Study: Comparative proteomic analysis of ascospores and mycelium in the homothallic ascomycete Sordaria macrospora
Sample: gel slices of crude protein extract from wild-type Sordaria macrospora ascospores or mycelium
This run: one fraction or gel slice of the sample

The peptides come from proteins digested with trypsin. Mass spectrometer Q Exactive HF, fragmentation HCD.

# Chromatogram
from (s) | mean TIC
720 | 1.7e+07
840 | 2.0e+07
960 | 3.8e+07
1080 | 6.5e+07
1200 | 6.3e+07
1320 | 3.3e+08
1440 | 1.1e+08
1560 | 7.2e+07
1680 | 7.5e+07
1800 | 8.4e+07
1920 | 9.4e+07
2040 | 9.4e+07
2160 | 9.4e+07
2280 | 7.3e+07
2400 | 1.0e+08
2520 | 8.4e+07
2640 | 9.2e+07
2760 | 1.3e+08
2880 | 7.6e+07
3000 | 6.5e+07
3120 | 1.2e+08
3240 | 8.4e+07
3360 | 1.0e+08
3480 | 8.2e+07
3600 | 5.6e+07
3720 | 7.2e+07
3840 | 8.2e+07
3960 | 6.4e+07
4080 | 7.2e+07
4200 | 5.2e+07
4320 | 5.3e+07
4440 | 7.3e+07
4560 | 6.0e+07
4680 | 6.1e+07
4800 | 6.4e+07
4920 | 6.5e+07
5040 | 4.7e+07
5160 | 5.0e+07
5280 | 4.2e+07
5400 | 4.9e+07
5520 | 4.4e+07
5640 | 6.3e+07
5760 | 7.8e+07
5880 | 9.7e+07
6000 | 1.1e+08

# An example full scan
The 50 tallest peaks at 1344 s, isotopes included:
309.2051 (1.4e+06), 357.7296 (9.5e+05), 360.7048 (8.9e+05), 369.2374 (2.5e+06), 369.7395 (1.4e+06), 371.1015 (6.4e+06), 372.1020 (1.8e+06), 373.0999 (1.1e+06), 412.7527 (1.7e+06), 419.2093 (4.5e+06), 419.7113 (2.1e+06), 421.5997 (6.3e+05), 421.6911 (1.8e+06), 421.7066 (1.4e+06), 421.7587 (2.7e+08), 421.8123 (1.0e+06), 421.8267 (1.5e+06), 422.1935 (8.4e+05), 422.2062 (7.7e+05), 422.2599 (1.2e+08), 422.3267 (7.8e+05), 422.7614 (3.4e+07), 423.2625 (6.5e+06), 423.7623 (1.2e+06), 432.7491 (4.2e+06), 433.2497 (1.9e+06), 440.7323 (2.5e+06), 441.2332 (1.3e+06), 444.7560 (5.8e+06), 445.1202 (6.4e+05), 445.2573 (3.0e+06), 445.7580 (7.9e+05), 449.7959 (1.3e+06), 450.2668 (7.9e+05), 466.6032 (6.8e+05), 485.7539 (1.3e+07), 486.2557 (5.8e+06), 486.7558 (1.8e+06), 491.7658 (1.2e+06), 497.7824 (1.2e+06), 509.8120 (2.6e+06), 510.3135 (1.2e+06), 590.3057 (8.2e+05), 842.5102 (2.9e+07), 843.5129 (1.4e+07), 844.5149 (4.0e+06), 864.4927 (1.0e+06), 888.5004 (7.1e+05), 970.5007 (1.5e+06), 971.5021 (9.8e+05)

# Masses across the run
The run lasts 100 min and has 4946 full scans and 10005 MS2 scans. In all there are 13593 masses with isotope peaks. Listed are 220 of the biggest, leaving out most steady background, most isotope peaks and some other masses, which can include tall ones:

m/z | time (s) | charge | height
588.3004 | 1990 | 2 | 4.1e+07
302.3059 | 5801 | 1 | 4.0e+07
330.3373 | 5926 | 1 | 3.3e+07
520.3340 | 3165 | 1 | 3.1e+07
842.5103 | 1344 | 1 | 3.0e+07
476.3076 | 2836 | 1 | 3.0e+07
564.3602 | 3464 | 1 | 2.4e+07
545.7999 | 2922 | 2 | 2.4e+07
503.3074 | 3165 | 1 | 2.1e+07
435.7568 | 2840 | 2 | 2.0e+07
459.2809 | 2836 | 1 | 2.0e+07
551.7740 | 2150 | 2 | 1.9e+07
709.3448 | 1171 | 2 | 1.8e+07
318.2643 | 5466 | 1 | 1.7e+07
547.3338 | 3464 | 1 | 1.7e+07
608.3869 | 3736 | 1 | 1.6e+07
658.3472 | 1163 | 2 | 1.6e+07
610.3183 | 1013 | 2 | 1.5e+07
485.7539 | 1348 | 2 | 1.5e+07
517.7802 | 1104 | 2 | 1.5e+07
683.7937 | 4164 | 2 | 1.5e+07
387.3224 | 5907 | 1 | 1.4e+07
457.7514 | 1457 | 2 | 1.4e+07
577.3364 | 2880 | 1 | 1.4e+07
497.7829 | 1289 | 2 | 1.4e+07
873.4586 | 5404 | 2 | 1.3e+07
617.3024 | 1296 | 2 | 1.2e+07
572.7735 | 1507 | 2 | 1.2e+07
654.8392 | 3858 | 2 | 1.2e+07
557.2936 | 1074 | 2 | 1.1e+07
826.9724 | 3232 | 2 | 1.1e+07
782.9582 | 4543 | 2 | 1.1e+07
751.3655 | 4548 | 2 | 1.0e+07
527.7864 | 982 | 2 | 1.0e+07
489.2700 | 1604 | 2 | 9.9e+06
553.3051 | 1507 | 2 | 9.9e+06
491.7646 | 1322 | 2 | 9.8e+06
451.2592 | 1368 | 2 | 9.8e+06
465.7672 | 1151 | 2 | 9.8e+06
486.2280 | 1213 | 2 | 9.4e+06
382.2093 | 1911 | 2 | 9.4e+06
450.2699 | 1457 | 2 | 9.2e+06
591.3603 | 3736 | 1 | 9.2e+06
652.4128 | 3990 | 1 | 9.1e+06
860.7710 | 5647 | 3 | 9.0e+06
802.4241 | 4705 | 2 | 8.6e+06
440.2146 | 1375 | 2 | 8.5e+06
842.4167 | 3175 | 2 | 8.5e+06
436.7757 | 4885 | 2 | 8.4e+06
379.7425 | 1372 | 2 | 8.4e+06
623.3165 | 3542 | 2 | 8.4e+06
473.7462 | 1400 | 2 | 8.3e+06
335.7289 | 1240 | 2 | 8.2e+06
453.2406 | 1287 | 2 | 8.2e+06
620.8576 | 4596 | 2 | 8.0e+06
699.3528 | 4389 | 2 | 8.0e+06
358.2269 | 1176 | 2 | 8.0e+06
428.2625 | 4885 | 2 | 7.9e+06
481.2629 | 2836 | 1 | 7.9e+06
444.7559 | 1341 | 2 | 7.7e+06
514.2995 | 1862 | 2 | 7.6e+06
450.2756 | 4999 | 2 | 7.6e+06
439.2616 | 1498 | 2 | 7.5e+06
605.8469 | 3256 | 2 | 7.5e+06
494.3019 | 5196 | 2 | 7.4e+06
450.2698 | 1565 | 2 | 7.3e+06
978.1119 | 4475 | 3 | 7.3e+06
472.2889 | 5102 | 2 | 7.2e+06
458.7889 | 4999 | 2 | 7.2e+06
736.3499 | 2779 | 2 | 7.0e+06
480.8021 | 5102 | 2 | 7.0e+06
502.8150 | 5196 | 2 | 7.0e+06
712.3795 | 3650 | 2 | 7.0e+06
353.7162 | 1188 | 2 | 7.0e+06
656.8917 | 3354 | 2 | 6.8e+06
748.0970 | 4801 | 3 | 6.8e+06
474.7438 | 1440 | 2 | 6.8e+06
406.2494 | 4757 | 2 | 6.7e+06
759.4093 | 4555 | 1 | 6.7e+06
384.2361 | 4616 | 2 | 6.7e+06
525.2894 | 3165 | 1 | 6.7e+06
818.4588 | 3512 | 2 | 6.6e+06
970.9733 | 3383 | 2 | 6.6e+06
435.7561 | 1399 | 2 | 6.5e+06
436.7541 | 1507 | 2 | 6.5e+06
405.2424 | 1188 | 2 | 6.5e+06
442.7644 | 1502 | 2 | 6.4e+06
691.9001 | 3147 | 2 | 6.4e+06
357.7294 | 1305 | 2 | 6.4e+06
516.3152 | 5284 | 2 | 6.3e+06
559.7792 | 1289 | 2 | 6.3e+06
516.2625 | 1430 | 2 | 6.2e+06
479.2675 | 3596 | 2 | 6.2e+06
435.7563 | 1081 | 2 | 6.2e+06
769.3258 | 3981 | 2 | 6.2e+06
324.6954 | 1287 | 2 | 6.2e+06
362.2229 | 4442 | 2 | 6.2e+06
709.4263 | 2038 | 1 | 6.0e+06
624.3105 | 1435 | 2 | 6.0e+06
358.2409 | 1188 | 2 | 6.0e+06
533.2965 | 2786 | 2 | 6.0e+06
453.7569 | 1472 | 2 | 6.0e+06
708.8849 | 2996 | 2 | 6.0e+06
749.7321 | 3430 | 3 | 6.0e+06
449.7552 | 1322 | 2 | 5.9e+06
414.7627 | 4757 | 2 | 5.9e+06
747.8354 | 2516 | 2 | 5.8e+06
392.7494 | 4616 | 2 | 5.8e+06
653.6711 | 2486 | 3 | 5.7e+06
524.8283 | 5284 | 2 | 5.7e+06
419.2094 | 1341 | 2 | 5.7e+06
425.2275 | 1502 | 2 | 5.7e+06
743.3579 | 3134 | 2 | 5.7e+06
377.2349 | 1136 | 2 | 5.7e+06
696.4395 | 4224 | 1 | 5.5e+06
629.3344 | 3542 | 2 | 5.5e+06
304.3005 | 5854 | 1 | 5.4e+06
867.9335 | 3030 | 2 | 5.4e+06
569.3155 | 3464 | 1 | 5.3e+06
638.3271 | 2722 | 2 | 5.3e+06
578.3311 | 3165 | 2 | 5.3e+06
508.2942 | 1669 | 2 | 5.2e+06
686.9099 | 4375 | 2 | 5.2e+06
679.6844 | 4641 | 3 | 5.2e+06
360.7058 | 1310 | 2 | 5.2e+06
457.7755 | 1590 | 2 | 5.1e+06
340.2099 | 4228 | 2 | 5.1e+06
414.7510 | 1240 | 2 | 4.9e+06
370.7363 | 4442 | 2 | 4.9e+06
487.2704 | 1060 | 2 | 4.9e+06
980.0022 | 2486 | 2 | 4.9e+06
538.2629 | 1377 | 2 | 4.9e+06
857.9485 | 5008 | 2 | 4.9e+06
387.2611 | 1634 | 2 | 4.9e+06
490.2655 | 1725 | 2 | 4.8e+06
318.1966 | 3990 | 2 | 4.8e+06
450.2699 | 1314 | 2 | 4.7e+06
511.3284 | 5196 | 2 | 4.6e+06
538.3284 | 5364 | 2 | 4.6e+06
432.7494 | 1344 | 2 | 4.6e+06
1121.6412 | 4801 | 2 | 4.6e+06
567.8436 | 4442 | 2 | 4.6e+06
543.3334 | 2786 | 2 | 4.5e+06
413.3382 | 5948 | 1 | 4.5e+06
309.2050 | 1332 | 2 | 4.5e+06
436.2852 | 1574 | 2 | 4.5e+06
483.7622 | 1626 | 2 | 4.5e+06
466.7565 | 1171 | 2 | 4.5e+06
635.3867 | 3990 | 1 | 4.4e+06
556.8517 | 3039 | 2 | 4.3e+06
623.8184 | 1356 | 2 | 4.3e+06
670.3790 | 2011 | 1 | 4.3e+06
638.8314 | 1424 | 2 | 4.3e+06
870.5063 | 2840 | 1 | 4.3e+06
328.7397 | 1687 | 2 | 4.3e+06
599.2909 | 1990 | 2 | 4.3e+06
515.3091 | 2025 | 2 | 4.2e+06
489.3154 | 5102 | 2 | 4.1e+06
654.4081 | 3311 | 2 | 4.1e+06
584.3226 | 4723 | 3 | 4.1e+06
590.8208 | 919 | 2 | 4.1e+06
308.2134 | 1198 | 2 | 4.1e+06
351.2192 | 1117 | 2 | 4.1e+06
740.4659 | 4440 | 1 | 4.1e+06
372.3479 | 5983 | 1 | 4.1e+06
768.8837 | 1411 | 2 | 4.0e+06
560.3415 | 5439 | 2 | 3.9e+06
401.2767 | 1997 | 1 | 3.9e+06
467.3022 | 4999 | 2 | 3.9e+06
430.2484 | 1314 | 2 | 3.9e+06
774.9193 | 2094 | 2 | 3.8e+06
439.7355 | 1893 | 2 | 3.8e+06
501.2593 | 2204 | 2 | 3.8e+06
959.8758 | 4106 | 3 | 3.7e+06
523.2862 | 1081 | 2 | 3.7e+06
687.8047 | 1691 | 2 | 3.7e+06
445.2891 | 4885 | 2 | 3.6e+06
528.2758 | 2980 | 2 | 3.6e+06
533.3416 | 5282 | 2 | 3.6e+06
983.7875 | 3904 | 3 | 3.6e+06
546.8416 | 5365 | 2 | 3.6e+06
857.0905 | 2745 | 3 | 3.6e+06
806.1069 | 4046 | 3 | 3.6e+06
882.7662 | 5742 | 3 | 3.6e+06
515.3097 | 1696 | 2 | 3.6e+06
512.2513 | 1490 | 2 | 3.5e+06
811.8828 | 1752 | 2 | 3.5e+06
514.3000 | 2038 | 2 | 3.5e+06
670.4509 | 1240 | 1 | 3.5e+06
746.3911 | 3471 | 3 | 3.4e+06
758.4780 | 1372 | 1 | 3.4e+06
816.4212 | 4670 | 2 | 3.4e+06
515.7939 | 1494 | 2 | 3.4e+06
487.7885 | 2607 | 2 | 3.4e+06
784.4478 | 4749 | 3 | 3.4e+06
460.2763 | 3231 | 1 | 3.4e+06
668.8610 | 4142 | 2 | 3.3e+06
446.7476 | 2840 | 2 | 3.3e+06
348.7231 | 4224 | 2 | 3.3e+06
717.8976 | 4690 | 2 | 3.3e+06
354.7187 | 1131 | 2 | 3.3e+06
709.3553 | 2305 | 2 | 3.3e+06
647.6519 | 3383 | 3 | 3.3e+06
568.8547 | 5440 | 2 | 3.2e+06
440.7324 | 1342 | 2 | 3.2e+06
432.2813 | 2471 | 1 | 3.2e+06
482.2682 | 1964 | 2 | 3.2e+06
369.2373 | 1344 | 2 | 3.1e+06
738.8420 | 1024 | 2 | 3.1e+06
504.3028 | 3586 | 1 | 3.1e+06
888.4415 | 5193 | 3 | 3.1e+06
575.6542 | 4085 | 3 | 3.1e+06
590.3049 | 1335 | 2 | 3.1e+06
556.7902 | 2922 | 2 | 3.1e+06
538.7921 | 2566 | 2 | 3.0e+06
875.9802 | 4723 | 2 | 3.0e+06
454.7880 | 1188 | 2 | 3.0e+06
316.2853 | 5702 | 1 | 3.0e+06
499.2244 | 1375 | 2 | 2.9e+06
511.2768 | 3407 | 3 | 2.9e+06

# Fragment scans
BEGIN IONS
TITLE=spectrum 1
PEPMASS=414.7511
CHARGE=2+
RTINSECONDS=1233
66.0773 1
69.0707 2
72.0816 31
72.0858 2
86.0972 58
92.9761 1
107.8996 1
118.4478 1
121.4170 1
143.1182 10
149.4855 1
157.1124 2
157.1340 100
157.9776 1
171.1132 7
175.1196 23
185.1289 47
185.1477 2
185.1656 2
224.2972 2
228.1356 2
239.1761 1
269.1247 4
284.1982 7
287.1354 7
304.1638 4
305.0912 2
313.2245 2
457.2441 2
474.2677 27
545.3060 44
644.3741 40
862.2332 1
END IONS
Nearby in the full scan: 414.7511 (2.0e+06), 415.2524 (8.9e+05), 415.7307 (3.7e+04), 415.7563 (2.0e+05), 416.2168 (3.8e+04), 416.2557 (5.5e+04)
Peptide: AIVQLER
How sure: probable
Source protein: Nucleoporin (SMACR_06686, A0A8S8ZEC8)
Peak assignments: 157.1340 is a2 | 86.0972 is imm(L/I) | 185.1289 is b2 | 545.3060 is y4 | 644.3741 is y5 | 72.0816 is imm(V) | 175.1196 is y1 | 287.1354 is y2-NH3 | 284.1982 is b3 | 304.1638 is y2 | 228.1356 is int VQ

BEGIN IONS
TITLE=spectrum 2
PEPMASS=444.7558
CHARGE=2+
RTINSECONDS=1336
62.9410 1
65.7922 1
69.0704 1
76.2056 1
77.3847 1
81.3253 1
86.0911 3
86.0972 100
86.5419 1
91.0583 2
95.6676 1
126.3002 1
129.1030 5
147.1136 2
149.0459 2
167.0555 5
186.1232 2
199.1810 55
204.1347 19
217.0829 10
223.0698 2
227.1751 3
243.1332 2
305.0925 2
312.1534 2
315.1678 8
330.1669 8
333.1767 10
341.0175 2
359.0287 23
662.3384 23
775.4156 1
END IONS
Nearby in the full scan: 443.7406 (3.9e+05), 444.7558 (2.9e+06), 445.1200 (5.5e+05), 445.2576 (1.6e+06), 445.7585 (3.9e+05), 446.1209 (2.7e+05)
Peptide: LISELEGK
How sure: secure
Source protein: 60S acidic ribosomal protein P2 (SMACR_00256, A0A8S9A4E6)
Peak assignments: 86.0972 is imm(L/I) | 199.1810 is a2 | 662.3384 is y6 | 204.1347 is y2 | 217.0829 is int SE | 333.1767 is y3 | 315.1678 is y3-H2O | 330.1669 is int ISE | 129.1030 is y1-H2O | 227.1751 is b2 | 186.1232 is y2-H2O | 312.1534 is int ISE-H2O | 243.1332 is int EL | 147.1136 is y1 | 775.4156 is y7

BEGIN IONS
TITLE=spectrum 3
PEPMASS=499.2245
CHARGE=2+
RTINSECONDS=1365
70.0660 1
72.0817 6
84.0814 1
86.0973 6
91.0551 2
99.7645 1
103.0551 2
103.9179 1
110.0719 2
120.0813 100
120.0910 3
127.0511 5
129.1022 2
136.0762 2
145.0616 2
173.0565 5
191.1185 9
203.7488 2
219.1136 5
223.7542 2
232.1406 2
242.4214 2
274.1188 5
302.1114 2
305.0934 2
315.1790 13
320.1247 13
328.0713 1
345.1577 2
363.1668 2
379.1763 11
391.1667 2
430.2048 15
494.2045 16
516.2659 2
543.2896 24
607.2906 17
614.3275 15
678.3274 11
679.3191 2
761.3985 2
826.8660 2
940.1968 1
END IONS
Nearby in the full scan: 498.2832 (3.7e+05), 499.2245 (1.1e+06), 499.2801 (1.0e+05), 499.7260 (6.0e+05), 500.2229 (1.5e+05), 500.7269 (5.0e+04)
Peptide: GDFALDM(ox)GR
How sure: secure
Source protein: Nucleoside diphosphate kinase (SMACR_04392, A0A8S8ZKY4)
Peak assignments: 120.0813 is imm(F) | 543.2896 is y5-CH4SO | 607.2906 is y5 | 494.2045 is y4 | 614.3275 is y6-CH4SO | 430.2048 is y4-CH4SO | 320.1247 is b3 | 315.1790 is y3-CH4SO | 379.1763 is y3 | 678.3274 is y6 | 191.1185 is int FA-CO | 86.0973 is imm(L/I) | 173.0565 is b2 | 219.1136 is int FA | 391.1667 is b4 | 761.3985 is y7-CH4SO | 145.0616 is a2 | 363.1668 is a4 | 232.1406 is y2 | 302.1114 is b3-H2O

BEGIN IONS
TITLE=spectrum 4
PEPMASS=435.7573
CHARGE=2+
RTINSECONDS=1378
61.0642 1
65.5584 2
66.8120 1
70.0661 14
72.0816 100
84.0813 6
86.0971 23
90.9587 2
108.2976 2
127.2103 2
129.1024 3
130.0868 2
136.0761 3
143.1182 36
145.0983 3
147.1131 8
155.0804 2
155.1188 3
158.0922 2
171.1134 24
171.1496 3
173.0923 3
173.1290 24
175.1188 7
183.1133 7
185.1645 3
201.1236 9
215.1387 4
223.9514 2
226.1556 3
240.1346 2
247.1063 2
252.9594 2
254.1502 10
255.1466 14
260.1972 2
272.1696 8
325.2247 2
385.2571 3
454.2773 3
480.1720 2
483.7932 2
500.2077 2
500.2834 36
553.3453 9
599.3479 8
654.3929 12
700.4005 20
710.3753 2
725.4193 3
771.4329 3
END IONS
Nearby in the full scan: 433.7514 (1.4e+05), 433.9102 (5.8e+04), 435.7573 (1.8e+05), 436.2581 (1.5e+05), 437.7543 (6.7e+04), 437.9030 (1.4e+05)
Peptide: VATVS(fo)LPR
How sure: probable
Source protein: Trypsin (P00761, Sus scrofa), a common contaminant
Peak assignments: 72.0816 is imm(V) | 500.2834 is y4 | 143.1182 is a2 | 173.1290 is int TV-CO | 171.1134 is b2 | 86.0971 is imm(L/I) | 700.4005 is y6 | 255.1466 is y2-NH3 | 70.0661 is imm(P) | 254.1502 is b3-H2O | 201.1236 is int TV | 599.3479 is b6 | 272.1696 is y2 | 175.1188 is y1 | 183.1133 is int TV-H2O | 771.4329 is y7 | 385.2571 is y3 | 173.0923 is int AT | 145.0983 is int AT-CO | 155.0804 is int AT-H2O | 158.0922 is y1-NH3

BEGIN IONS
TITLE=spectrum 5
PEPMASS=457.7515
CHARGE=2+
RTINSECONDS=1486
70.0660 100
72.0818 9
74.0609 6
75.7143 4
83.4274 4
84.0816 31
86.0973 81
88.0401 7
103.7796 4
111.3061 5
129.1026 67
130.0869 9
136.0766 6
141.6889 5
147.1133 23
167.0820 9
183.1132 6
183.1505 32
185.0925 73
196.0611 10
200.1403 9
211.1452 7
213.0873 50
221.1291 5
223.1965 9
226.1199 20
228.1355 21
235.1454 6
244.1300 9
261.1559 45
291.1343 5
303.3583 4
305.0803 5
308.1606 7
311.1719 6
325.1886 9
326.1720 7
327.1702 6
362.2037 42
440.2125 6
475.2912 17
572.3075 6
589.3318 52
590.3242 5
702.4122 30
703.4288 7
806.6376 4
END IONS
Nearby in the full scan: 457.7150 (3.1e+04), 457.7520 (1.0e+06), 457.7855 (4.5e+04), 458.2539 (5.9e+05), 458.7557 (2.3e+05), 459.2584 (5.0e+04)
Peptide: DPLNLTNK
How sure: secure
Source protein: Ribosomal eL28/Mak16 domain-containing protein (SMACR_07107, A0A8S8ZJB6)
Peak assignments: 70.0660 is imm(P) | 86.0973 is imm(L/I) | 185.0925 is a2 | 129.1026 is y1-H2O | 589.3318 is y5 | 213.0873 is b2 | 261.1559 is y2 | 362.2037 is y3 | 183.1505 is int PL-CO | 84.0816 is imm(K-NH3) | 702.4122 is y6 | 147.1133 is y1 | 228.1355 is int LN | 475.2912 is y4 | 244.1300 is y2-NH3 | 325.1886 is int PLN | 130.0869 is y1-NH3 | 200.1403 is int LN-CO | 308.1606 is b3-H2O | 211.1452 is int PL | 326.1720 is b3 | 88.0401 is a1 | 74.0609 is imm(T) | 440.2125 is b4 | 572.3075 is y5-NH3

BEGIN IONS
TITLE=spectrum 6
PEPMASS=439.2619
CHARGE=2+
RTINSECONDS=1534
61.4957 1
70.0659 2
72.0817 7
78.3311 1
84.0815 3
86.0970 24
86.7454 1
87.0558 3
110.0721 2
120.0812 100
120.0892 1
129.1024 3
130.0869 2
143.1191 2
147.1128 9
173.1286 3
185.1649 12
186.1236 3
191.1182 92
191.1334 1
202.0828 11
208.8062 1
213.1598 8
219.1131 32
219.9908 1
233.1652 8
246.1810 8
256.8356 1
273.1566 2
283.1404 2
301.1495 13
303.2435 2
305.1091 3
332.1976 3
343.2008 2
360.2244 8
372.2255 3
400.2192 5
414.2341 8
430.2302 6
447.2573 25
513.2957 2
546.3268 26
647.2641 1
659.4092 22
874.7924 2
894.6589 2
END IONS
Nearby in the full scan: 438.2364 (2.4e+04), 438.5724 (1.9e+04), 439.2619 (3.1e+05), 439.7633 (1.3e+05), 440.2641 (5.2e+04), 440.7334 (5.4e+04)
Peptide: AFLVSNVK
How sure: secure
Source protein: 60S ribosomal protein L32 (SMACR_01898, A0A8S9A0Z9)
Peak assignments: 120.0812 is imm(F) | 191.1182 is a2 | 219.1131 is b2 | 546.3268 is y5 | 447.2573 is y4 | 86.0970 is imm(L/I) | 659.4092 is y6 | 301.1495 is int VSN | 185.1649 is int LV-CO | 202.0828 is int SN | 147.1128 is y1 | 246.1810 is y2 | 360.2244 is y3 | 213.1598 is int LV | 414.2341 is int LVSN | 72.0817 is imm(V) | 430.2302 is y4-NH3 | 400.2192 is int VSNV | 84.0815 is imm(K-NH3) | 87.0558 is imm(N) | 332.1976 is b3 | 129.1024 is y1-H2O | 130.0869 is y1-NH3 | 283.1404 is int VSN-H2O | 343.2008 is y3-NH3

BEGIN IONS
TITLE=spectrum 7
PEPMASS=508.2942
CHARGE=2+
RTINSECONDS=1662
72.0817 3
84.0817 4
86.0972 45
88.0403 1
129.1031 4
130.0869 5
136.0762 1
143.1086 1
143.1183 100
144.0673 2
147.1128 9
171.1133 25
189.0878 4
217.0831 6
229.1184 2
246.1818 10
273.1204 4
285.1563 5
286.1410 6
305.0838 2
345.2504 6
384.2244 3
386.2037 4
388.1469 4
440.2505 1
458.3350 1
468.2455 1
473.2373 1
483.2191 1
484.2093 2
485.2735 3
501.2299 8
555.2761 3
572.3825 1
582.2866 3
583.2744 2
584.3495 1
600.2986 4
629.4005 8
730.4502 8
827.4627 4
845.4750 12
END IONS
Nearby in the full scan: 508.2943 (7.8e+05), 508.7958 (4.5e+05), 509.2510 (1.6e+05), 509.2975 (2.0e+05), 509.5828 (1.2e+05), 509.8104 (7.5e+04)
Peptide: GLDTGNLVVK
How sure: secure
Source protein: Large ribosomal subunit protein uL22 (SMACR_02562, A0A8S8ZDH9)
Peak assignments: 143.1183 is a2 | 86.0972 is imm(L/I) | 171.1133 is b2 | 845.4750 is y8 | 246.1818 is y2 | 147.1128 is y1 | 629.4005 is y6 | 730.4502 is y7 | 286.1410 is b3 | 217.0831 is int DT | 345.2504 is y3 | 285.1563 is int GNL | 130.0869 is y1-NH3 | 84.0817 is imm(K-NH3) | 189.0878 is int DT-CO | 129.1031 is y1-H2O | 388.1469 is int DTGN | 386.2037 is int TGNL | 827.4627 is y8-H2O | 273.1204 is int TGN | 72.0817 is imm(V) | 384.2244 is int GNLV | 229.1184 is int LD | 458.3350 is y4 | 572.3825 is y5 | 88.0403 is imm(D)

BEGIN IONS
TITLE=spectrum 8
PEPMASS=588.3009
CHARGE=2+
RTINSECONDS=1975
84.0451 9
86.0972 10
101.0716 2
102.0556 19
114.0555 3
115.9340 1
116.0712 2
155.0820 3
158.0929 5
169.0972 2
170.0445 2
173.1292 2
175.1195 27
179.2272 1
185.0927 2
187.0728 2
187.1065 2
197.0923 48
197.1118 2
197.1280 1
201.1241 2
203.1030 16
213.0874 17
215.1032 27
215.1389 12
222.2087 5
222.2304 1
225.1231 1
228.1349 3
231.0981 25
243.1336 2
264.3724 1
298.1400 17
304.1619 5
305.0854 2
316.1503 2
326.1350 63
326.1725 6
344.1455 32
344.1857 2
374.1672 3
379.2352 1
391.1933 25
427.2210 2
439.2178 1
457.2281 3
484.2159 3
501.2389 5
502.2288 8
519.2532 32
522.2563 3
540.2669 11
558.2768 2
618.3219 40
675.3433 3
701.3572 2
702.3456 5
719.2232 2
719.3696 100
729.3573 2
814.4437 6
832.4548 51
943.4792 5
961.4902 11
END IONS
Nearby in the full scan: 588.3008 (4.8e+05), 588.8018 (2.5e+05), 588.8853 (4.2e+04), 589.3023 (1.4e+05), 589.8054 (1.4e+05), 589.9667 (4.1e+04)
Peptide: (ac)-ATELTVQSER
How sure: secure
Source protein: Small ribosomal subunit protein uS17 N-terminal domain-containing protein (SMACR_02834, A0A8S8ZVD6)
Peak assignments: 719.3696 is y6 | 326.1350 is b3-H2O | 832.4548 is y7 | 197.0923 is b2-H2O | 618.3219 is y5 | 519.2532 is y4 | 344.1455 is b3 | 215.1032 is b2 | 175.1195 is y1 | 231.0981 is int TE | 391.1933 is y3 | 102.0556 is imm(E) | 213.0874 is int TE-H2O | 203.1030 is int TE-CO | 215.1389 is int LT | 961.4902 is y8 | 540.2669 is b5-H2O | 86.0972 is imm(L/I) | 84.0451 is imm(E-H2O) | 502.2288 is y4-NH3 | 814.4437 is y7-H2O | 501.2389 is y4-H2O | 702.3456 is y6-NH3 | 943.4792 is y8-H2O | 304.1619 is y2 | 158.0929 is y1-NH3 | 457.2281 is b4 | 228.1349 is int VQ | 114.0555 is b1 | 374.1672 is y3-NH3 | 243.1336 is int EL | 701.3572 is y6-H2O | 101.0716 is imm(Q) | 187.1065 is a2 | 173.1292 is int TV-CO | 316.1503 is a3 | 558.2768 is b5 | 201.1241 is int TV | 225.1231 is int EL-H2O | 197.1280 is int LT-H2O | 439.2178 is b4-H2O

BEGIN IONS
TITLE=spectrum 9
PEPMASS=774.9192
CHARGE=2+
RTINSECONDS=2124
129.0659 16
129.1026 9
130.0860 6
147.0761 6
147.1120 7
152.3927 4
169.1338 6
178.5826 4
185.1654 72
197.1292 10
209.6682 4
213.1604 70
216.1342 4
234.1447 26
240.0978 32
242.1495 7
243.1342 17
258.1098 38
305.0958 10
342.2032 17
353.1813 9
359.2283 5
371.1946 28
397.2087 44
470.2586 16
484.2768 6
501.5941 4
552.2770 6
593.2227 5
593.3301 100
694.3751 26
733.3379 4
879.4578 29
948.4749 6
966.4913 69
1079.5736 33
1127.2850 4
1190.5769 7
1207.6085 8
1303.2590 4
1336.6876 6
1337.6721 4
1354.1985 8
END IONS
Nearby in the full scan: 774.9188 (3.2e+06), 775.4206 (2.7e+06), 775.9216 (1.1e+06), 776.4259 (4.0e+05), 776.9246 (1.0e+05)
Peptide: VLEQLSGQTPVYSK
How sure: secure
Source protein: 60S ribosomal protein L11 (SMACR_05964, A0A8S8ZY52)
Peak assignments: 593.3301 is y5 | 185.1654 is a2 | 213.1604 is b2 | 966.4913 is y9 | 397.2087 is y3 | 258.1098 is int EQ | 1079.5736 is y10 | 240.0978 is int EQ-H2O | 879.4578 is y8 | 371.1946 is int LEQ | 694.3751 is y6 | 234.1447 is y2 | 243.1342 is int LE | 342.2032 is b3 | 470.2586 is b4 | 197.1292 is int PV | 353.1813 is int LEQ-H2O | 129.1026 is y1-H2O | 242.1495 is int QL | 147.1120 is y1 | 130.0860 is y1-NH3 | 1336.6876 is y12 | 484.2768 is int LEQL | 169.1338 is int PV-CO | 948.4749 is y9-H2O | 216.1342 is y2-H2O

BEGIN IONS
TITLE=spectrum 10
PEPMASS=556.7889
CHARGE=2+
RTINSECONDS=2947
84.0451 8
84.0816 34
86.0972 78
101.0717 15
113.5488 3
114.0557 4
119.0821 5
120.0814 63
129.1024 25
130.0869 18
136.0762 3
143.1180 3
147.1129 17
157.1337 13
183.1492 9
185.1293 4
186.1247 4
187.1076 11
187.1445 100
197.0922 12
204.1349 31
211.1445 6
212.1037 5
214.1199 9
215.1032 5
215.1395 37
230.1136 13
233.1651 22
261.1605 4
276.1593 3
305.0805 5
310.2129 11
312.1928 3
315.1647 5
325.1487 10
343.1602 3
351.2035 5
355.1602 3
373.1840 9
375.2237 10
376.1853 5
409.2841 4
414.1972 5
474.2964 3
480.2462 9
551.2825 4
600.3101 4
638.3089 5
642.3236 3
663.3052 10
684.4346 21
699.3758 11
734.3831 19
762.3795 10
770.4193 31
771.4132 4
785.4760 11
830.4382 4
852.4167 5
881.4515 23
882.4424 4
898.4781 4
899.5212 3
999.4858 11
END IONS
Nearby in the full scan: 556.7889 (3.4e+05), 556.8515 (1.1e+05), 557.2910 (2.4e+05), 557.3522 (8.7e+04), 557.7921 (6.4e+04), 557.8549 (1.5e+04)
Peptide: IFDVSAFE(cam)K
How sure: favoured
Source protein: 60S ribosomal protein L22 (SMACR_06549, A0A8S8ZXL2), if the peptide is right
Peak assignments: 86.0972 is imm(L/I) | 120.0814 is imm(F) | 84.0816 is imm(K-NH3) | 129.1024 is y1-H2O | 233.1651 is a2 | 130.0869 is y1-NH3 | 147.1129 is y1 | 999.4858 is y8 | 762.3795 is b7-H2O | 480.2462 is y3 | 315.1647 is y2-H2O | 376.1853 is b3 | 852.4167 is y7 | 638.3089 is y5 | 551.2825 is y4 | 261.1605 is b2

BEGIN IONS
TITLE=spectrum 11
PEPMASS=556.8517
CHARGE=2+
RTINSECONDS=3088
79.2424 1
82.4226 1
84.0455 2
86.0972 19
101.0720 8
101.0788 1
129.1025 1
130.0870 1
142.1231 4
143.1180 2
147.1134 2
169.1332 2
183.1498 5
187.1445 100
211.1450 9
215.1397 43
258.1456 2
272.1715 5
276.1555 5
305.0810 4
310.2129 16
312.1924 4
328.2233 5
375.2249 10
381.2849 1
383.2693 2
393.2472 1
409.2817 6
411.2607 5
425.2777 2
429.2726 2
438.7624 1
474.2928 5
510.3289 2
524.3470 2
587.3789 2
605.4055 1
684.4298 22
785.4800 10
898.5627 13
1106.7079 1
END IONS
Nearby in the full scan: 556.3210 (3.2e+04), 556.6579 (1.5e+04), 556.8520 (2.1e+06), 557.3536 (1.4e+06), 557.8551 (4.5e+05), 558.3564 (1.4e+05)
Peptide: TLLTPLVVEK
How sure: secure
Source protein: Large ribosomal subunit protein eL14 domain-containing protein (SMACR_01319, A0A8S8ZUU2)
Peak assignments: 187.1445 is a2 | 215.1397 is b2 | 684.4298 is y6 | 86.0972 is imm(L/I) | 310.2129 is b3-H2O | 898.5627 is y8 | 785.4800 is y7 | 375.2249 is y3 | 211.1450 is int PL | 409.2817 is int PLVV | 474.2928 is y4 | 411.2607 is b4-H2O | 183.1498 is int PL-CO | 328.2233 is b3 | 276.1555 is y2 | 312.1924 is int LTP | 147.1134 is y1 | 258.1456 is y2-H2O | 84.0455 is imm(E-H2O) | 587.3789 is y5 | 425.2777 is int LLTP | 429.2726 is b4 | 130.0870 is y1-NH3 | 393.2472 is y7(2+) | 129.1025 is y1-H2O

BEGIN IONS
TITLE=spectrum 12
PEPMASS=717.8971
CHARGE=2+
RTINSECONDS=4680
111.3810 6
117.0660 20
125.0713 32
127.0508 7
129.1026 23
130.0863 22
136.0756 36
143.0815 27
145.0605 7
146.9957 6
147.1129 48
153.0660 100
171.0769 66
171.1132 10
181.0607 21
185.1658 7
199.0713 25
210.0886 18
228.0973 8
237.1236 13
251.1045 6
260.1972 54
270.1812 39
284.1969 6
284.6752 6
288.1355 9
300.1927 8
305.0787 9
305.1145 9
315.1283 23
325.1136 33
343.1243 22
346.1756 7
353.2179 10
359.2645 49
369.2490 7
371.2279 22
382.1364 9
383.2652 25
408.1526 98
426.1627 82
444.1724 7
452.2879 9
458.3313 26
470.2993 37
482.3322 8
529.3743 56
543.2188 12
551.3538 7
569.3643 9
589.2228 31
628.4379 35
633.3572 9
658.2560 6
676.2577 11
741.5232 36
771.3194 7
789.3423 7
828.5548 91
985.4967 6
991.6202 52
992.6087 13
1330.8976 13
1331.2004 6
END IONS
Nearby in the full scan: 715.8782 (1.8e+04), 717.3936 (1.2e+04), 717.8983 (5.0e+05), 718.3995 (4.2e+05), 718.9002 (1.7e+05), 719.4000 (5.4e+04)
Peptide: (pyro)-QSGSTYSLVAVVLK
How sure: secure
Source protein: CENP-V/GFA domain-containing protein (SMACR_06573, A0A8S8ZSD7)
Peak assignments: 828.5548 is y8 | 426.1627 is b5-H2O | 171.0769 is a2 | 529.3743 is y5 | 260.1972 is y2 | 991.6202 is y9 | 359.2645 is y3 | 147.1129 is y1 | 270.1812 is int VAV | 136.0756 is imm(Y) | 741.5232 is y7 | 628.4379 is y6 | 325.1136 is b4-H2O | 589.2228 is b6-H2O | 458.3313 is y4 | 383.2652 is int LVAV | 199.0713 is b2 | 315.1283 is a4 | 129.1026 is y1-H2O | 343.1243 is b4 | 371.2279 is int SLVA | 130.0863 is y1-NH3 | 181.0607 is b2-H2O | 117.0660 is int SG-CO | 676.2577 is b7-H2O | 171.1132 is int VA | 300.1927 is int SLV | 228.0973 is a3 | 145.0605 is int SG | 789.3423 is b8-H2O | 444.1724 is b5 | 369.2490 is int VAVV | 127.0508 is int SG-H2O | 284.1969 is int LVA | 251.1045 is int YS

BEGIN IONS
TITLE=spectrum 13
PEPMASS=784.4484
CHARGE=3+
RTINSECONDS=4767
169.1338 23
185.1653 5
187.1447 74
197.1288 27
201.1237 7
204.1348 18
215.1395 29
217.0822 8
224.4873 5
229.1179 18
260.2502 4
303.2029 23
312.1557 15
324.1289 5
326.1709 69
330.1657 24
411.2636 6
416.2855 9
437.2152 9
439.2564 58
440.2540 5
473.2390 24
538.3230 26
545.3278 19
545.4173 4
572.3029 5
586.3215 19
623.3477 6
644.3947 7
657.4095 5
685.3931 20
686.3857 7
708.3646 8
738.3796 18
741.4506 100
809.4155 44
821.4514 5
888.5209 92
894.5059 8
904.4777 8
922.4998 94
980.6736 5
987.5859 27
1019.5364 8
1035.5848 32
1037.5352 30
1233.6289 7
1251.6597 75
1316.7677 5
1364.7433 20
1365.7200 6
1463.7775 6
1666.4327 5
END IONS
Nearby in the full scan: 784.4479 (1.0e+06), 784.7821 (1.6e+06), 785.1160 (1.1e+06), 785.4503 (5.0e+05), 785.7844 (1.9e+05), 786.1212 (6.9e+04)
Peptide: TLTAVHDAILTDLVFPVEIVGK
How sure: secure
Source protein: 40S ribosomal protein S7 (SMACR_06672, A0A8S8ZP33)
Peak assignments: 741.4506 is y7 | 922.4998 is b9 | 888.5209 is y8 | 1251.6597 is b12 | 187.1447 is a2 | 326.1709 is int PVE | 439.2564 is int PVEI | 809.4155 is b8 | 1035.5848 is b10 | 215.1395 is b2 | 987.5859 is y9 | 197.1288 is b2-H2O | 538.3230 is int PVEIV | 473.2390 is int FPVE | 330.1657 is int LTD | 303.2029 is y3 | 1364.7433 is b13 | 545.3278 is y5 | 738.3796 is b7 | 229.1179 is int DL | 204.1348 is y2 | 312.1557 is int LTD-H2O | 416.2855 is y4 | 437.2152 is int HDAI | 217.0822 is int TD | 894.5059 is a9 | 201.1237 is int DL-CO | 644.3947 is y6 | 623.3477 is b6 | 324.1289 is int HDA

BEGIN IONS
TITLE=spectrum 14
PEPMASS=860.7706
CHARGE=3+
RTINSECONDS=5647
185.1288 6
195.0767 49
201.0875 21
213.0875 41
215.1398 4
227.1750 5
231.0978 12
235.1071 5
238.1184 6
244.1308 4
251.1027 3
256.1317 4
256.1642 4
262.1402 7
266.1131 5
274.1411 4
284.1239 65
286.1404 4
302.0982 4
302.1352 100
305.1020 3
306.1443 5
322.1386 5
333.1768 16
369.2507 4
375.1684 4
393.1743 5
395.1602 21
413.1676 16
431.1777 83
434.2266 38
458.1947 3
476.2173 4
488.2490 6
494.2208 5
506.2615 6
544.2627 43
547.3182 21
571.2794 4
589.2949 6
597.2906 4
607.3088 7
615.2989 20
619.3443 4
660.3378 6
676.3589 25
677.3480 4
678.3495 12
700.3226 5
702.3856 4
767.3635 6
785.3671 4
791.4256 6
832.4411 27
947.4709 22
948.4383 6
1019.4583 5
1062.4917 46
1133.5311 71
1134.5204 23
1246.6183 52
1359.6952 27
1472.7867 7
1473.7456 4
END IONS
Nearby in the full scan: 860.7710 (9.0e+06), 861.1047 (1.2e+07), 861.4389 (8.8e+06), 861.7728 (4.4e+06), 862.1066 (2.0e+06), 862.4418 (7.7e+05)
Peptide: (ac)-STAELATSYAALILADDGVEITADK
How sure: secure
Source protein: Large ribosomal subunit protein P1 (SMACR_05520, A0A8S8ZTY9)
Peak assignments: 302.1352 is b3 | 431.1777 is b4 | 1133.5311 is y11 | 284.1239 is b3-H2O | 1246.6183 is y12 | 1062.4917 is y10 | 544.2627 is b5 | 213.0875 is b2-H2O | 434.2266 is y4 | 1359.6952 is y13 | 832.4411 is y8 | 676.3589 is y6 | 947.4709 is y9 | 201.0875 is int AE | 615.2989 is b6 | 333.1768 is y3 | 413.1676 is b4-H2O | 231.0978 is b2 | 1472.7867 is y14 | 262.1402 is y2 | 948.4383 is b9-H2O | 185.1288 is int LA | 322.1386 is int SYA | 393.1743 is int SYAA | 235.1071 is int YA | 306.1443 is int YAA | 227.1750 is int LI | 274.1411 is a3 | 302.0982 is int ADD | 256.1642 is int AAL | 215.1398 is int IT | 785.3671 is b8-H2O | 597.2906 is b6-H2O | 369.2507 is int AALI | 286.1404 is int GVE | 244.1308 is y2-H2O | 251.1027 is int SY

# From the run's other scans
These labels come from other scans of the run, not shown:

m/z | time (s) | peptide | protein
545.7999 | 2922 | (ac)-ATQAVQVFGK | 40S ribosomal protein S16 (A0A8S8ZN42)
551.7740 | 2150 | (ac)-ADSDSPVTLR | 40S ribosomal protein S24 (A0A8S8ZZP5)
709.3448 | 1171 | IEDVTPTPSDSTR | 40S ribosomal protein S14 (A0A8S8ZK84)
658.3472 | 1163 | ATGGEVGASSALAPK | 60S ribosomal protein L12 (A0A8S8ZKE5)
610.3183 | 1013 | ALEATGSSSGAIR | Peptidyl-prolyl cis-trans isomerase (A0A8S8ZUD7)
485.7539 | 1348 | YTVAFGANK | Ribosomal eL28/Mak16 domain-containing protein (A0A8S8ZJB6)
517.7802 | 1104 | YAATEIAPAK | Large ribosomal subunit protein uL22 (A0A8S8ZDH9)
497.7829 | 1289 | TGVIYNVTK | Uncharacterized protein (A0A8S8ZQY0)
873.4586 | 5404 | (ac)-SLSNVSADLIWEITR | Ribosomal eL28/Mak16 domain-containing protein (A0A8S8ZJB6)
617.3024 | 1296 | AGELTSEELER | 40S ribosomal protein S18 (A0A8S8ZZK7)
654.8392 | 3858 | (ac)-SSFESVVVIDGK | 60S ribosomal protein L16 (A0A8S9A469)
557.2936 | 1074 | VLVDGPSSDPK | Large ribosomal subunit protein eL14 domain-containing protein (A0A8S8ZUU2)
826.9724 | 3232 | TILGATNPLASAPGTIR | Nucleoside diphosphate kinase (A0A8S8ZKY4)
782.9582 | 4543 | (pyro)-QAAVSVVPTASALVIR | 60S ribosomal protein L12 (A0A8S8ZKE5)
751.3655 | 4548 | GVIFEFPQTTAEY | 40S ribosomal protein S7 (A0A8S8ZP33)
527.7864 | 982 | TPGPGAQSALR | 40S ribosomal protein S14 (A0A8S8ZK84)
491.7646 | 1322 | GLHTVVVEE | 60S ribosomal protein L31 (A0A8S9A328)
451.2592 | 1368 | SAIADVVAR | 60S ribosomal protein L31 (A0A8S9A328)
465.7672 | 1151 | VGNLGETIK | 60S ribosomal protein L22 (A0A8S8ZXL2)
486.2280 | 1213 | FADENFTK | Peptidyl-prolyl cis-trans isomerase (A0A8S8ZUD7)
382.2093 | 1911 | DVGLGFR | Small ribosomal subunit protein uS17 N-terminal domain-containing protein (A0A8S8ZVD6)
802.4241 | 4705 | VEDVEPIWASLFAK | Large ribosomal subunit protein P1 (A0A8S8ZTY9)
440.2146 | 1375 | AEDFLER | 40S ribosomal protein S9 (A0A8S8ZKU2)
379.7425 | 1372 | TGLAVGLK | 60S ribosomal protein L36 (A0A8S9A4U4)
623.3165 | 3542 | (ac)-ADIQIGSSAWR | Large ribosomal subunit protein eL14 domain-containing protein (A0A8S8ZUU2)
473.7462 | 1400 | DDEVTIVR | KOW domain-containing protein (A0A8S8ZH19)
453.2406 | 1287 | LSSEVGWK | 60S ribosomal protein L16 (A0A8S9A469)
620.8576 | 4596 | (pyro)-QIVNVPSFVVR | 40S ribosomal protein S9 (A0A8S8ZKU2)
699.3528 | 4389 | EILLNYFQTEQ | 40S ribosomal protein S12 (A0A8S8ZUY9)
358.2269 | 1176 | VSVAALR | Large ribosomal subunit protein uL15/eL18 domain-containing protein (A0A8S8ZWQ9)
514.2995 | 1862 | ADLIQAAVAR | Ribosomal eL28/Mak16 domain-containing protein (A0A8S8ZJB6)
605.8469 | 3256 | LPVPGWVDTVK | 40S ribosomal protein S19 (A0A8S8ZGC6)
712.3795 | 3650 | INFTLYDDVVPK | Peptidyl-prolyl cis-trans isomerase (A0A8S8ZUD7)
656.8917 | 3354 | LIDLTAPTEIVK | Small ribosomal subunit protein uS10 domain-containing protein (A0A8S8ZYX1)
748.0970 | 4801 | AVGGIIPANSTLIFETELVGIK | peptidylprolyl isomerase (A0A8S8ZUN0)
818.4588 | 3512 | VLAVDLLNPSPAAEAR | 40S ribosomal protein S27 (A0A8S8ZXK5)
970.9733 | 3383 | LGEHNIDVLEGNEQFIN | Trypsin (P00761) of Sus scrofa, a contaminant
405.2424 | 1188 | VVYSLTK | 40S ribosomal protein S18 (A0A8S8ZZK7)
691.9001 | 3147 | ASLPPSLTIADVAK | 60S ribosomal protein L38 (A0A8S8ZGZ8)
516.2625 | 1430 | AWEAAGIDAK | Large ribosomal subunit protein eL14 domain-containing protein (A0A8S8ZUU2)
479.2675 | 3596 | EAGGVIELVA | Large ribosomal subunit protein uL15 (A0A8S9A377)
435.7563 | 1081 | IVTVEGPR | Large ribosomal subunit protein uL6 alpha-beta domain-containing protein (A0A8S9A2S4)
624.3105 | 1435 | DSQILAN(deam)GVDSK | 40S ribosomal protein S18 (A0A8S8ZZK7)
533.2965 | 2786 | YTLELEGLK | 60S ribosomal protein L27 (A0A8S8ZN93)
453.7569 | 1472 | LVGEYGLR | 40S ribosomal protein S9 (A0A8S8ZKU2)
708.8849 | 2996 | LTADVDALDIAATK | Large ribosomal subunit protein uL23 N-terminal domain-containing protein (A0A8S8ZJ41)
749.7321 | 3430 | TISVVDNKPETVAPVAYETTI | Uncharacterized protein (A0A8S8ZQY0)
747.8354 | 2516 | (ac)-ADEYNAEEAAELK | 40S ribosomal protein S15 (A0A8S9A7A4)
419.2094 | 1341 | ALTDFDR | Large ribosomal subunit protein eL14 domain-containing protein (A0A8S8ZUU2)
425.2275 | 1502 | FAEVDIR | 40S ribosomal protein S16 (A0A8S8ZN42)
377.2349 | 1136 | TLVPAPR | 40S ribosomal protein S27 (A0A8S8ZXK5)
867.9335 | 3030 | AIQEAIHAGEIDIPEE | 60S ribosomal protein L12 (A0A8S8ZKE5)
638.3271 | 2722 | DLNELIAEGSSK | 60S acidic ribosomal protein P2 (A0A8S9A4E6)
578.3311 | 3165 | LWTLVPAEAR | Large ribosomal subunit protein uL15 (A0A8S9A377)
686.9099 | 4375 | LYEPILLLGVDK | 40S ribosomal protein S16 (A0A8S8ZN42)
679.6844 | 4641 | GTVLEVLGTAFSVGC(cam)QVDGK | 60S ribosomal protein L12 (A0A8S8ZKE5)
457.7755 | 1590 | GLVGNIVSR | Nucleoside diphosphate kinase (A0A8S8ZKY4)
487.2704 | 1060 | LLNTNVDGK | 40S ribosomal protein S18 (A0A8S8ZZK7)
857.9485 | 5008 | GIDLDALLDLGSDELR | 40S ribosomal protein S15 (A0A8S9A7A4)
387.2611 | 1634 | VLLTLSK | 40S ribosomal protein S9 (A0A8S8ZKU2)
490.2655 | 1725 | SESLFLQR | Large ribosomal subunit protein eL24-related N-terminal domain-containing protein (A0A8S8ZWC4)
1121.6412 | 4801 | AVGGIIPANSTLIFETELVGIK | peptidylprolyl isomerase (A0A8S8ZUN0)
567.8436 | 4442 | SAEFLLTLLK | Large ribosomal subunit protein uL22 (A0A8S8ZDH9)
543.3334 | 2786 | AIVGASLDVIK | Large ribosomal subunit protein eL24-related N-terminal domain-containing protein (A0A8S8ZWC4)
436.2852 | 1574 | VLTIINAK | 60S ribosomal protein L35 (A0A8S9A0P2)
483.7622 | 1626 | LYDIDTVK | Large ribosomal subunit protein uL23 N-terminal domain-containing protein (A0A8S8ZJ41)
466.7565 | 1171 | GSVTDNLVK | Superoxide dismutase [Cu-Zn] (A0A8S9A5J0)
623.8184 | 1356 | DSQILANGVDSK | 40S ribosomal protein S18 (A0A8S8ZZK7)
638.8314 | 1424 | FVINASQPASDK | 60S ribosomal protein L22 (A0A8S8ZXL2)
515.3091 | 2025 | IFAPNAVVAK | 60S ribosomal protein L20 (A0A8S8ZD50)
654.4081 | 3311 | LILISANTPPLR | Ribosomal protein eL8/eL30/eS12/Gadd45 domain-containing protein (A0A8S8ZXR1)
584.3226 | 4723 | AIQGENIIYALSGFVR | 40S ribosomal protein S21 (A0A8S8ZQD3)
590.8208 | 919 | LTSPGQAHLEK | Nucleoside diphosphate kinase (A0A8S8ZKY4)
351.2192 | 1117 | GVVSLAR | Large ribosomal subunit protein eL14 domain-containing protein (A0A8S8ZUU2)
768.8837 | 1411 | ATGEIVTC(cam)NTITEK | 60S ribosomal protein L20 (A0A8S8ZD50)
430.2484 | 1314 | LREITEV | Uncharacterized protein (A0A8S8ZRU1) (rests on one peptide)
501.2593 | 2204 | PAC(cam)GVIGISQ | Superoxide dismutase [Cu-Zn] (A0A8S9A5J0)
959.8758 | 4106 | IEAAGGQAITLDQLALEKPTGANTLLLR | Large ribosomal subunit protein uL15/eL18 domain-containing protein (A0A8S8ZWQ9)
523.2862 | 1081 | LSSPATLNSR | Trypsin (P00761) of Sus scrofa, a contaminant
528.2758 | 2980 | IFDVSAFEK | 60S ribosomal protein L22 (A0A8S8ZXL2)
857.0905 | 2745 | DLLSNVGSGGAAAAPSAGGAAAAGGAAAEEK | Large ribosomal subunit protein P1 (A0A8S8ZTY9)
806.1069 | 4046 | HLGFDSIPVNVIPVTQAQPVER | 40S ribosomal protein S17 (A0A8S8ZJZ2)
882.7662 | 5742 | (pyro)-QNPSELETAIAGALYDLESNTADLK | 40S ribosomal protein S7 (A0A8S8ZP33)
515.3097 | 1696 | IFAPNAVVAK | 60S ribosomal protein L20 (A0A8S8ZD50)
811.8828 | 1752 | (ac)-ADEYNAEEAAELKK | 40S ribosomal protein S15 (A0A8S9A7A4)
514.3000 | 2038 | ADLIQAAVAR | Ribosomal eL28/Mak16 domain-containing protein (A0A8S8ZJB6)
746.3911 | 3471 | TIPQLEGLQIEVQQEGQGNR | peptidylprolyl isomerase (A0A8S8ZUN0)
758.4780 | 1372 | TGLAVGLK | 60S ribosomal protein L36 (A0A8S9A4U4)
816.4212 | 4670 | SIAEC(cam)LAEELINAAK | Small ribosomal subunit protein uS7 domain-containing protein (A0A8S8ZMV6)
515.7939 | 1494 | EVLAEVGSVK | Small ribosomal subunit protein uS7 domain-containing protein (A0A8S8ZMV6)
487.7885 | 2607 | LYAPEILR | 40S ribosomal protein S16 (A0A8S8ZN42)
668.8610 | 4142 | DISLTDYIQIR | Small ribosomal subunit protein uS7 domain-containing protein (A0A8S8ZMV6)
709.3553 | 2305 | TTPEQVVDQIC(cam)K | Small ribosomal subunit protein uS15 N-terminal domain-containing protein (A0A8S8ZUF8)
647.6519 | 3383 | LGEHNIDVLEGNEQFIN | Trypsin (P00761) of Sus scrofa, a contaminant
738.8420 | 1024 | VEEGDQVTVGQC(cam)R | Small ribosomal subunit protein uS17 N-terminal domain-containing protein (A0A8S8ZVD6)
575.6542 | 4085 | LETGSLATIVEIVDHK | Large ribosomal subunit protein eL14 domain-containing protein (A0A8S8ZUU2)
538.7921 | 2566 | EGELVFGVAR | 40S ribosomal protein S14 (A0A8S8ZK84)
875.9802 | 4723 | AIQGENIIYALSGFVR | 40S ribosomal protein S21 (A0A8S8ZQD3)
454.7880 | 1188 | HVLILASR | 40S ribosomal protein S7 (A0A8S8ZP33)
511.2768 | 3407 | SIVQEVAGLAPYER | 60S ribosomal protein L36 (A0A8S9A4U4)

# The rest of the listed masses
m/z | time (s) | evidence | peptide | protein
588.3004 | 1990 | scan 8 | (ac)-ATELTVQSER | Small ribosomal subunit protein uS17 N-terminal domain-containing protein (A0A8S8ZVD6)
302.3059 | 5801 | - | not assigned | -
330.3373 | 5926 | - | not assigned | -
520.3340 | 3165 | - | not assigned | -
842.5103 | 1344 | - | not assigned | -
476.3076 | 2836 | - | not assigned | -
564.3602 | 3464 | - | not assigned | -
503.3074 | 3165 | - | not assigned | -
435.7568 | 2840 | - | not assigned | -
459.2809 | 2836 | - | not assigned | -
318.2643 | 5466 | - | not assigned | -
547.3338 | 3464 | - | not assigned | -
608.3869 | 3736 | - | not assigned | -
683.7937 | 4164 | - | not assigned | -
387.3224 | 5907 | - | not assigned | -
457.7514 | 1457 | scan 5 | DPLNLTNK | Ribosomal eL28/Mak16 domain-containing protein (A0A8S8ZJB6)
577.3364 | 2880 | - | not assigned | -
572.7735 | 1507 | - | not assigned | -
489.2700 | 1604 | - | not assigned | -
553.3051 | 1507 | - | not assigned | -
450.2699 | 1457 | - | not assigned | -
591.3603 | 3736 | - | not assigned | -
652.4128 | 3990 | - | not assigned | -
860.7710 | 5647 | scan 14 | (ac)-STAELATSYAALILADDGVEITADK | Large ribosomal subunit protein P1 (A0A8S8ZTY9)
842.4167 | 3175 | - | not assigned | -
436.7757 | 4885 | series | probably an ethoxylated polymer, in a series 44.026 Da apart in neutral mass | -
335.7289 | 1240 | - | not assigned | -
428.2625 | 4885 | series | probably an ethoxylated polymer, in a series 44.026 Da apart in neutral mass | -
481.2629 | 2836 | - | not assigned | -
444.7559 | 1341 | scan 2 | LISELEGK | 60S acidic ribosomal protein P2 (A0A8S9A4E6)
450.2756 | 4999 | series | probably an ethoxylated polymer, in a series 44.026 Da apart in neutral mass | -
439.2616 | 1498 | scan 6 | AFLVSNVK | 60S ribosomal protein L32 (A0A8S9A0Z9)
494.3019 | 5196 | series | probably an ethoxylated polymer, in a series 44.026 Da apart in neutral mass | -
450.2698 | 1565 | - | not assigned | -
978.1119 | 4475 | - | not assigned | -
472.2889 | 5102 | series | probably an ethoxylated polymer, in a series 44.026 Da apart in neutral mass | -
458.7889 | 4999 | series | probably an ethoxylated polymer, in a series 44.026 Da apart in neutral mass | -
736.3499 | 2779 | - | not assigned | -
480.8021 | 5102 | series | probably an ethoxylated polymer, in a series 44.026 Da apart in neutral mass | -
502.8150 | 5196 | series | probably an ethoxylated polymer, in a series 44.026 Da apart in neutral mass | -
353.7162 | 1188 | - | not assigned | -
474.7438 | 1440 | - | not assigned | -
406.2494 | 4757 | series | probably an ethoxylated polymer, in a series 44.026 Da apart in neutral mass | -
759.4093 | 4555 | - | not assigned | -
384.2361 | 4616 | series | probably an ethoxylated polymer, in a series 44.026 Da apart in neutral mass | -
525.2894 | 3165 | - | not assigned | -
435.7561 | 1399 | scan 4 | VATVS(fo)LPR | Trypsin (P00761) of Sus scrofa, a contaminant
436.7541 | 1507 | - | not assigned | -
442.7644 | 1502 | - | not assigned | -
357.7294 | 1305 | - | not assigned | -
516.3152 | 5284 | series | probably an ethoxylated polymer, in a series 44.026 Da apart in neutral mass | -
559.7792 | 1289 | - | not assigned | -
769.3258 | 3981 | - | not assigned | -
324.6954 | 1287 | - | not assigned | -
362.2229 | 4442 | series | probably an ethoxylated polymer, in a series 44.026 Da apart in neutral mass | -
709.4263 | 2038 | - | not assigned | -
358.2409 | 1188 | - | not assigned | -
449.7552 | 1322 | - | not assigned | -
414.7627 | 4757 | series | probably an ethoxylated polymer, in a series 44.026 Da apart in neutral mass | -
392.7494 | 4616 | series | probably an ethoxylated polymer, in a series 44.026 Da apart in neutral mass | -
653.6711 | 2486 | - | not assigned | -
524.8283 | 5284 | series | probably an ethoxylated polymer, in a series 44.026 Da apart in neutral mass | -
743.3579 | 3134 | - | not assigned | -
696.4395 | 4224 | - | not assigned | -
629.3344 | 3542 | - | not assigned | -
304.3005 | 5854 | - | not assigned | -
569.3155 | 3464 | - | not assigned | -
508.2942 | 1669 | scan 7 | GLDTGNLVVK | Large ribosomal subunit protein uL22 (A0A8S8ZDH9)
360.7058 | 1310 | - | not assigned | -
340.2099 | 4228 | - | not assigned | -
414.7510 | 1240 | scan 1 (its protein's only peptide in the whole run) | AIVQLER | Nucleoporin (A0A8S8ZEC8) (rests on one peptide)
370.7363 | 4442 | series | probably an ethoxylated polymer, in a series 44.026 Da apart in neutral mass | -
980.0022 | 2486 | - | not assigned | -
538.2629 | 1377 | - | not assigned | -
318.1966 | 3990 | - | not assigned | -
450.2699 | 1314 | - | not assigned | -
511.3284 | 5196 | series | probably an ethoxylated polymer, in a series 44.026 Da apart in neutral mass | -
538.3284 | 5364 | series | probably an ethoxylated polymer, in a series 44.026 Da apart in neutral mass | -
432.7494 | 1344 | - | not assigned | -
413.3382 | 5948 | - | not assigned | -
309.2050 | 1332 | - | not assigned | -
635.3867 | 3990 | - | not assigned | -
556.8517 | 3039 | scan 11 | TLLTPLVVEK | Large ribosomal subunit protein eL14 domain-containing protein (A0A8S8ZUU2)
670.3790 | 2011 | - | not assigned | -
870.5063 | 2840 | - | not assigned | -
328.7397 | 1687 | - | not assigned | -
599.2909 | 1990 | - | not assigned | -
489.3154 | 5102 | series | probably an ethoxylated polymer, in a series 44.026 Da apart in neutral mass | -
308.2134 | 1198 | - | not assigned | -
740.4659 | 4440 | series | probably an ethoxylated polymer, in a series 44.026 Da apart in neutral mass | -
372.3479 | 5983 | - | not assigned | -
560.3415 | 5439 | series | probably an ethoxylated polymer, in a series 44.026 Da apart in neutral mass | -
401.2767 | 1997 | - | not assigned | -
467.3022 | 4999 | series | probably an ethoxylated polymer, in a series 44.026 Da apart in neutral mass | -
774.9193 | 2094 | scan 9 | VLEQLSGQTPVYSK | 60S ribosomal protein L11 (A0A8S8ZY52)
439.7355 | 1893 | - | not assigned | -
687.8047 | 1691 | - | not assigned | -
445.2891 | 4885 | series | probably an ethoxylated polymer, in a series 44.026 Da apart in neutral mass | -
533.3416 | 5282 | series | probably an ethoxylated polymer, in a series 44.026 Da apart in neutral mass | -
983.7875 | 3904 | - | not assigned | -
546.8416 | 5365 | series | probably an ethoxylated polymer, in a series 44.026 Da apart in neutral mass | -
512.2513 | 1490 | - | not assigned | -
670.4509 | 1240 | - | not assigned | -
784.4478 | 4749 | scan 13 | TLTAVHDAILTDLVFPVEIVGK | 40S ribosomal protein S7 (A0A8S8ZP33)
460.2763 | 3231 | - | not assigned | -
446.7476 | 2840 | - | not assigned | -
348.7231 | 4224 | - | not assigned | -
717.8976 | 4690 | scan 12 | (pyro)-QSGSTYSLVAVVLK | CENP-V/GFA domain-containing protein (A0A8S8ZSD7)
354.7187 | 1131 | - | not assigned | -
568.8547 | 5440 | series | probably an ethoxylated polymer, in a series 44.026 Da apart in neutral mass | -
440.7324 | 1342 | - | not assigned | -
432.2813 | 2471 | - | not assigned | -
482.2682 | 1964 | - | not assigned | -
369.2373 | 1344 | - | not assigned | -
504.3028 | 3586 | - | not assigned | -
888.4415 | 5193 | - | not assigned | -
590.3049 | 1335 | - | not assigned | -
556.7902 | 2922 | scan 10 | IFDVSAFE(cam)K (uncertain) | 60S ribosomal protein L22 (A0A8S8ZXL2), if the peptide is right
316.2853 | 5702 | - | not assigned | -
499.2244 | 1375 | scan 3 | GDFALDM(ox)GR | Nucleoside diphosphate kinase (A0A8S8ZKY4)

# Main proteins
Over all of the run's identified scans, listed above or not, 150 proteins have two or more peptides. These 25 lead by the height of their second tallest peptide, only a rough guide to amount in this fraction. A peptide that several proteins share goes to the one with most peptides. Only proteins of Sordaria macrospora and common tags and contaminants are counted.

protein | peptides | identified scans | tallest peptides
Ribosomal eL28/Mak16 domain-containing protein (SMACR_07107, A0A8S8ZJB6) | 7 | 24 | 1.5e+07 1.4e+07 1.3e+07
Small ribosomal subunit protein uS17 N-terminal domain-containing protein (SMACR_02834, A0A8S8ZVD6) | 13 | 90 | 4.1e+07 1.3e+07 9.4e+06
60S ribosomal protein L12 (SMACR_04007, A0A8S8ZKE5) | 6 | 37 | 1.6e+07 1.1e+07 5.4e+06
40S ribosomal protein S14 (SMACR_02109, A0A8S8ZK84) | 12 | 48 | 1.8e+07 1.0e+07 3.0e+06
Uncharacterized protein (SMACR_05393, A0A8S8ZQY0) | 5 | 25 | 1.4e+07 9.9e+06 6.0e+06
60S ribosomal protein L31 (SMACR_01613, A0A8S9A328) | 6 | 25 | 9.8e+06 9.8e+06 2.8e+06
Peptidyl-prolyl cis-trans isomerase (SMACR_01404, A0A8S8ZUD7) | 10 | 58 | 1.5e+07 9.4e+06 7.0e+06
40S ribosomal protein S7 (SMACR_06672, A0A8S8ZP33) | 9 | 44 | 1.0e+07 9.2e+06 3.6e+06
Large ribosomal subunit protein P1 (SMACR_05520, A0A8S8ZTY9) | 5 | 16 | 9.0e+06 8.6e+06 3.6e+06
Large ribosomal subunit protein eL14 domain-containing protein (SMACR_01319, A0A8S8ZUU2) | 11 | 33 | 1.1e+07 8.4e+06 6.2e+06
60S ribosomal protein L16 (SMACR_03924, A0A8S9A469) | 11 | 45 | 1.2e+07 8.2e+06 2.7e+06
40S ribosomal protein S9 (SMACR_05394, A0A8S8ZKU2) | 16 | 71 | 8.5e+06 8.0e+06 6.0e+06
Trypsin (P00761, Sus scrofa), a common contaminant | 8 | 61 | 2.7e+08 6.6e+06 3.7e+06
40S ribosomal protein S18 (SMACR_01909, A0A8S8ZZK7) | 11 | 49 | 1.2e+07 6.5e+06 6.0e+06
40S ribosomal protein S16 (SMACR_04917, A0A8S8ZN42) | 7 | 48 | 2.4e+07 5.7e+06 5.2e+06
40S ribosomal protein S27 (SMACR_01302, A0A8S8ZXK5) | 3 | 19 | 6.6e+06 5.7e+06 1.8e+05
40S ribosomal protein S19 (SMACR_02105, A0A8S8ZGC6) | 9 | 33 | 7.5e+06 5.5e+06 2.1e+06
40S ribosomal protein S24 (SMACR_06911, A0A8S8ZZP5) | 4 | 10 | 1.9e+07 5.5e+06 3.1e+05
Large ribosomal subunit protein uL15 (SMACR_02651, A0A8S9A377) | 8 | 62 | 6.2e+06 5.3e+06 2.7e+06
60S acidic ribosomal protein P2 (SMACR_00256, A0A8S9A4E6) | 9 | 36 | 7.7e+06 5.3e+06 2.8e+06
Large ribosomal subunit protein uL22 (SMACR_02562, A0A8S8ZDH9) | 6 | 32 | 1.5e+07 5.2e+06 4.6e+06
Nucleoside diphosphate kinase (SMACR_04392, A0A8S8ZKY4) | 6 | 60 | 1.1e+07 5.1e+06 4.1e+06
40S ribosomal protein S15 (SMACR_00248, A0A8S9A7A4) | 6 | 29 | 5.8e+06 4.9e+06 3.5e+06
Large ribosomal subunit protein uL23 N-terminal domain-containing protein (SMACR_07091, A0A8S8ZJ41) | 10 | 64 | 6.0e+06 4.5e+06 2.2e+06
Large ribosomal subunit protein eL24-related N-terminal domain-containing protein (SMACR_02879, A0A8S8ZWC4) | 4 | 15 | 4.8e+06 4.5e+06 2.0e+06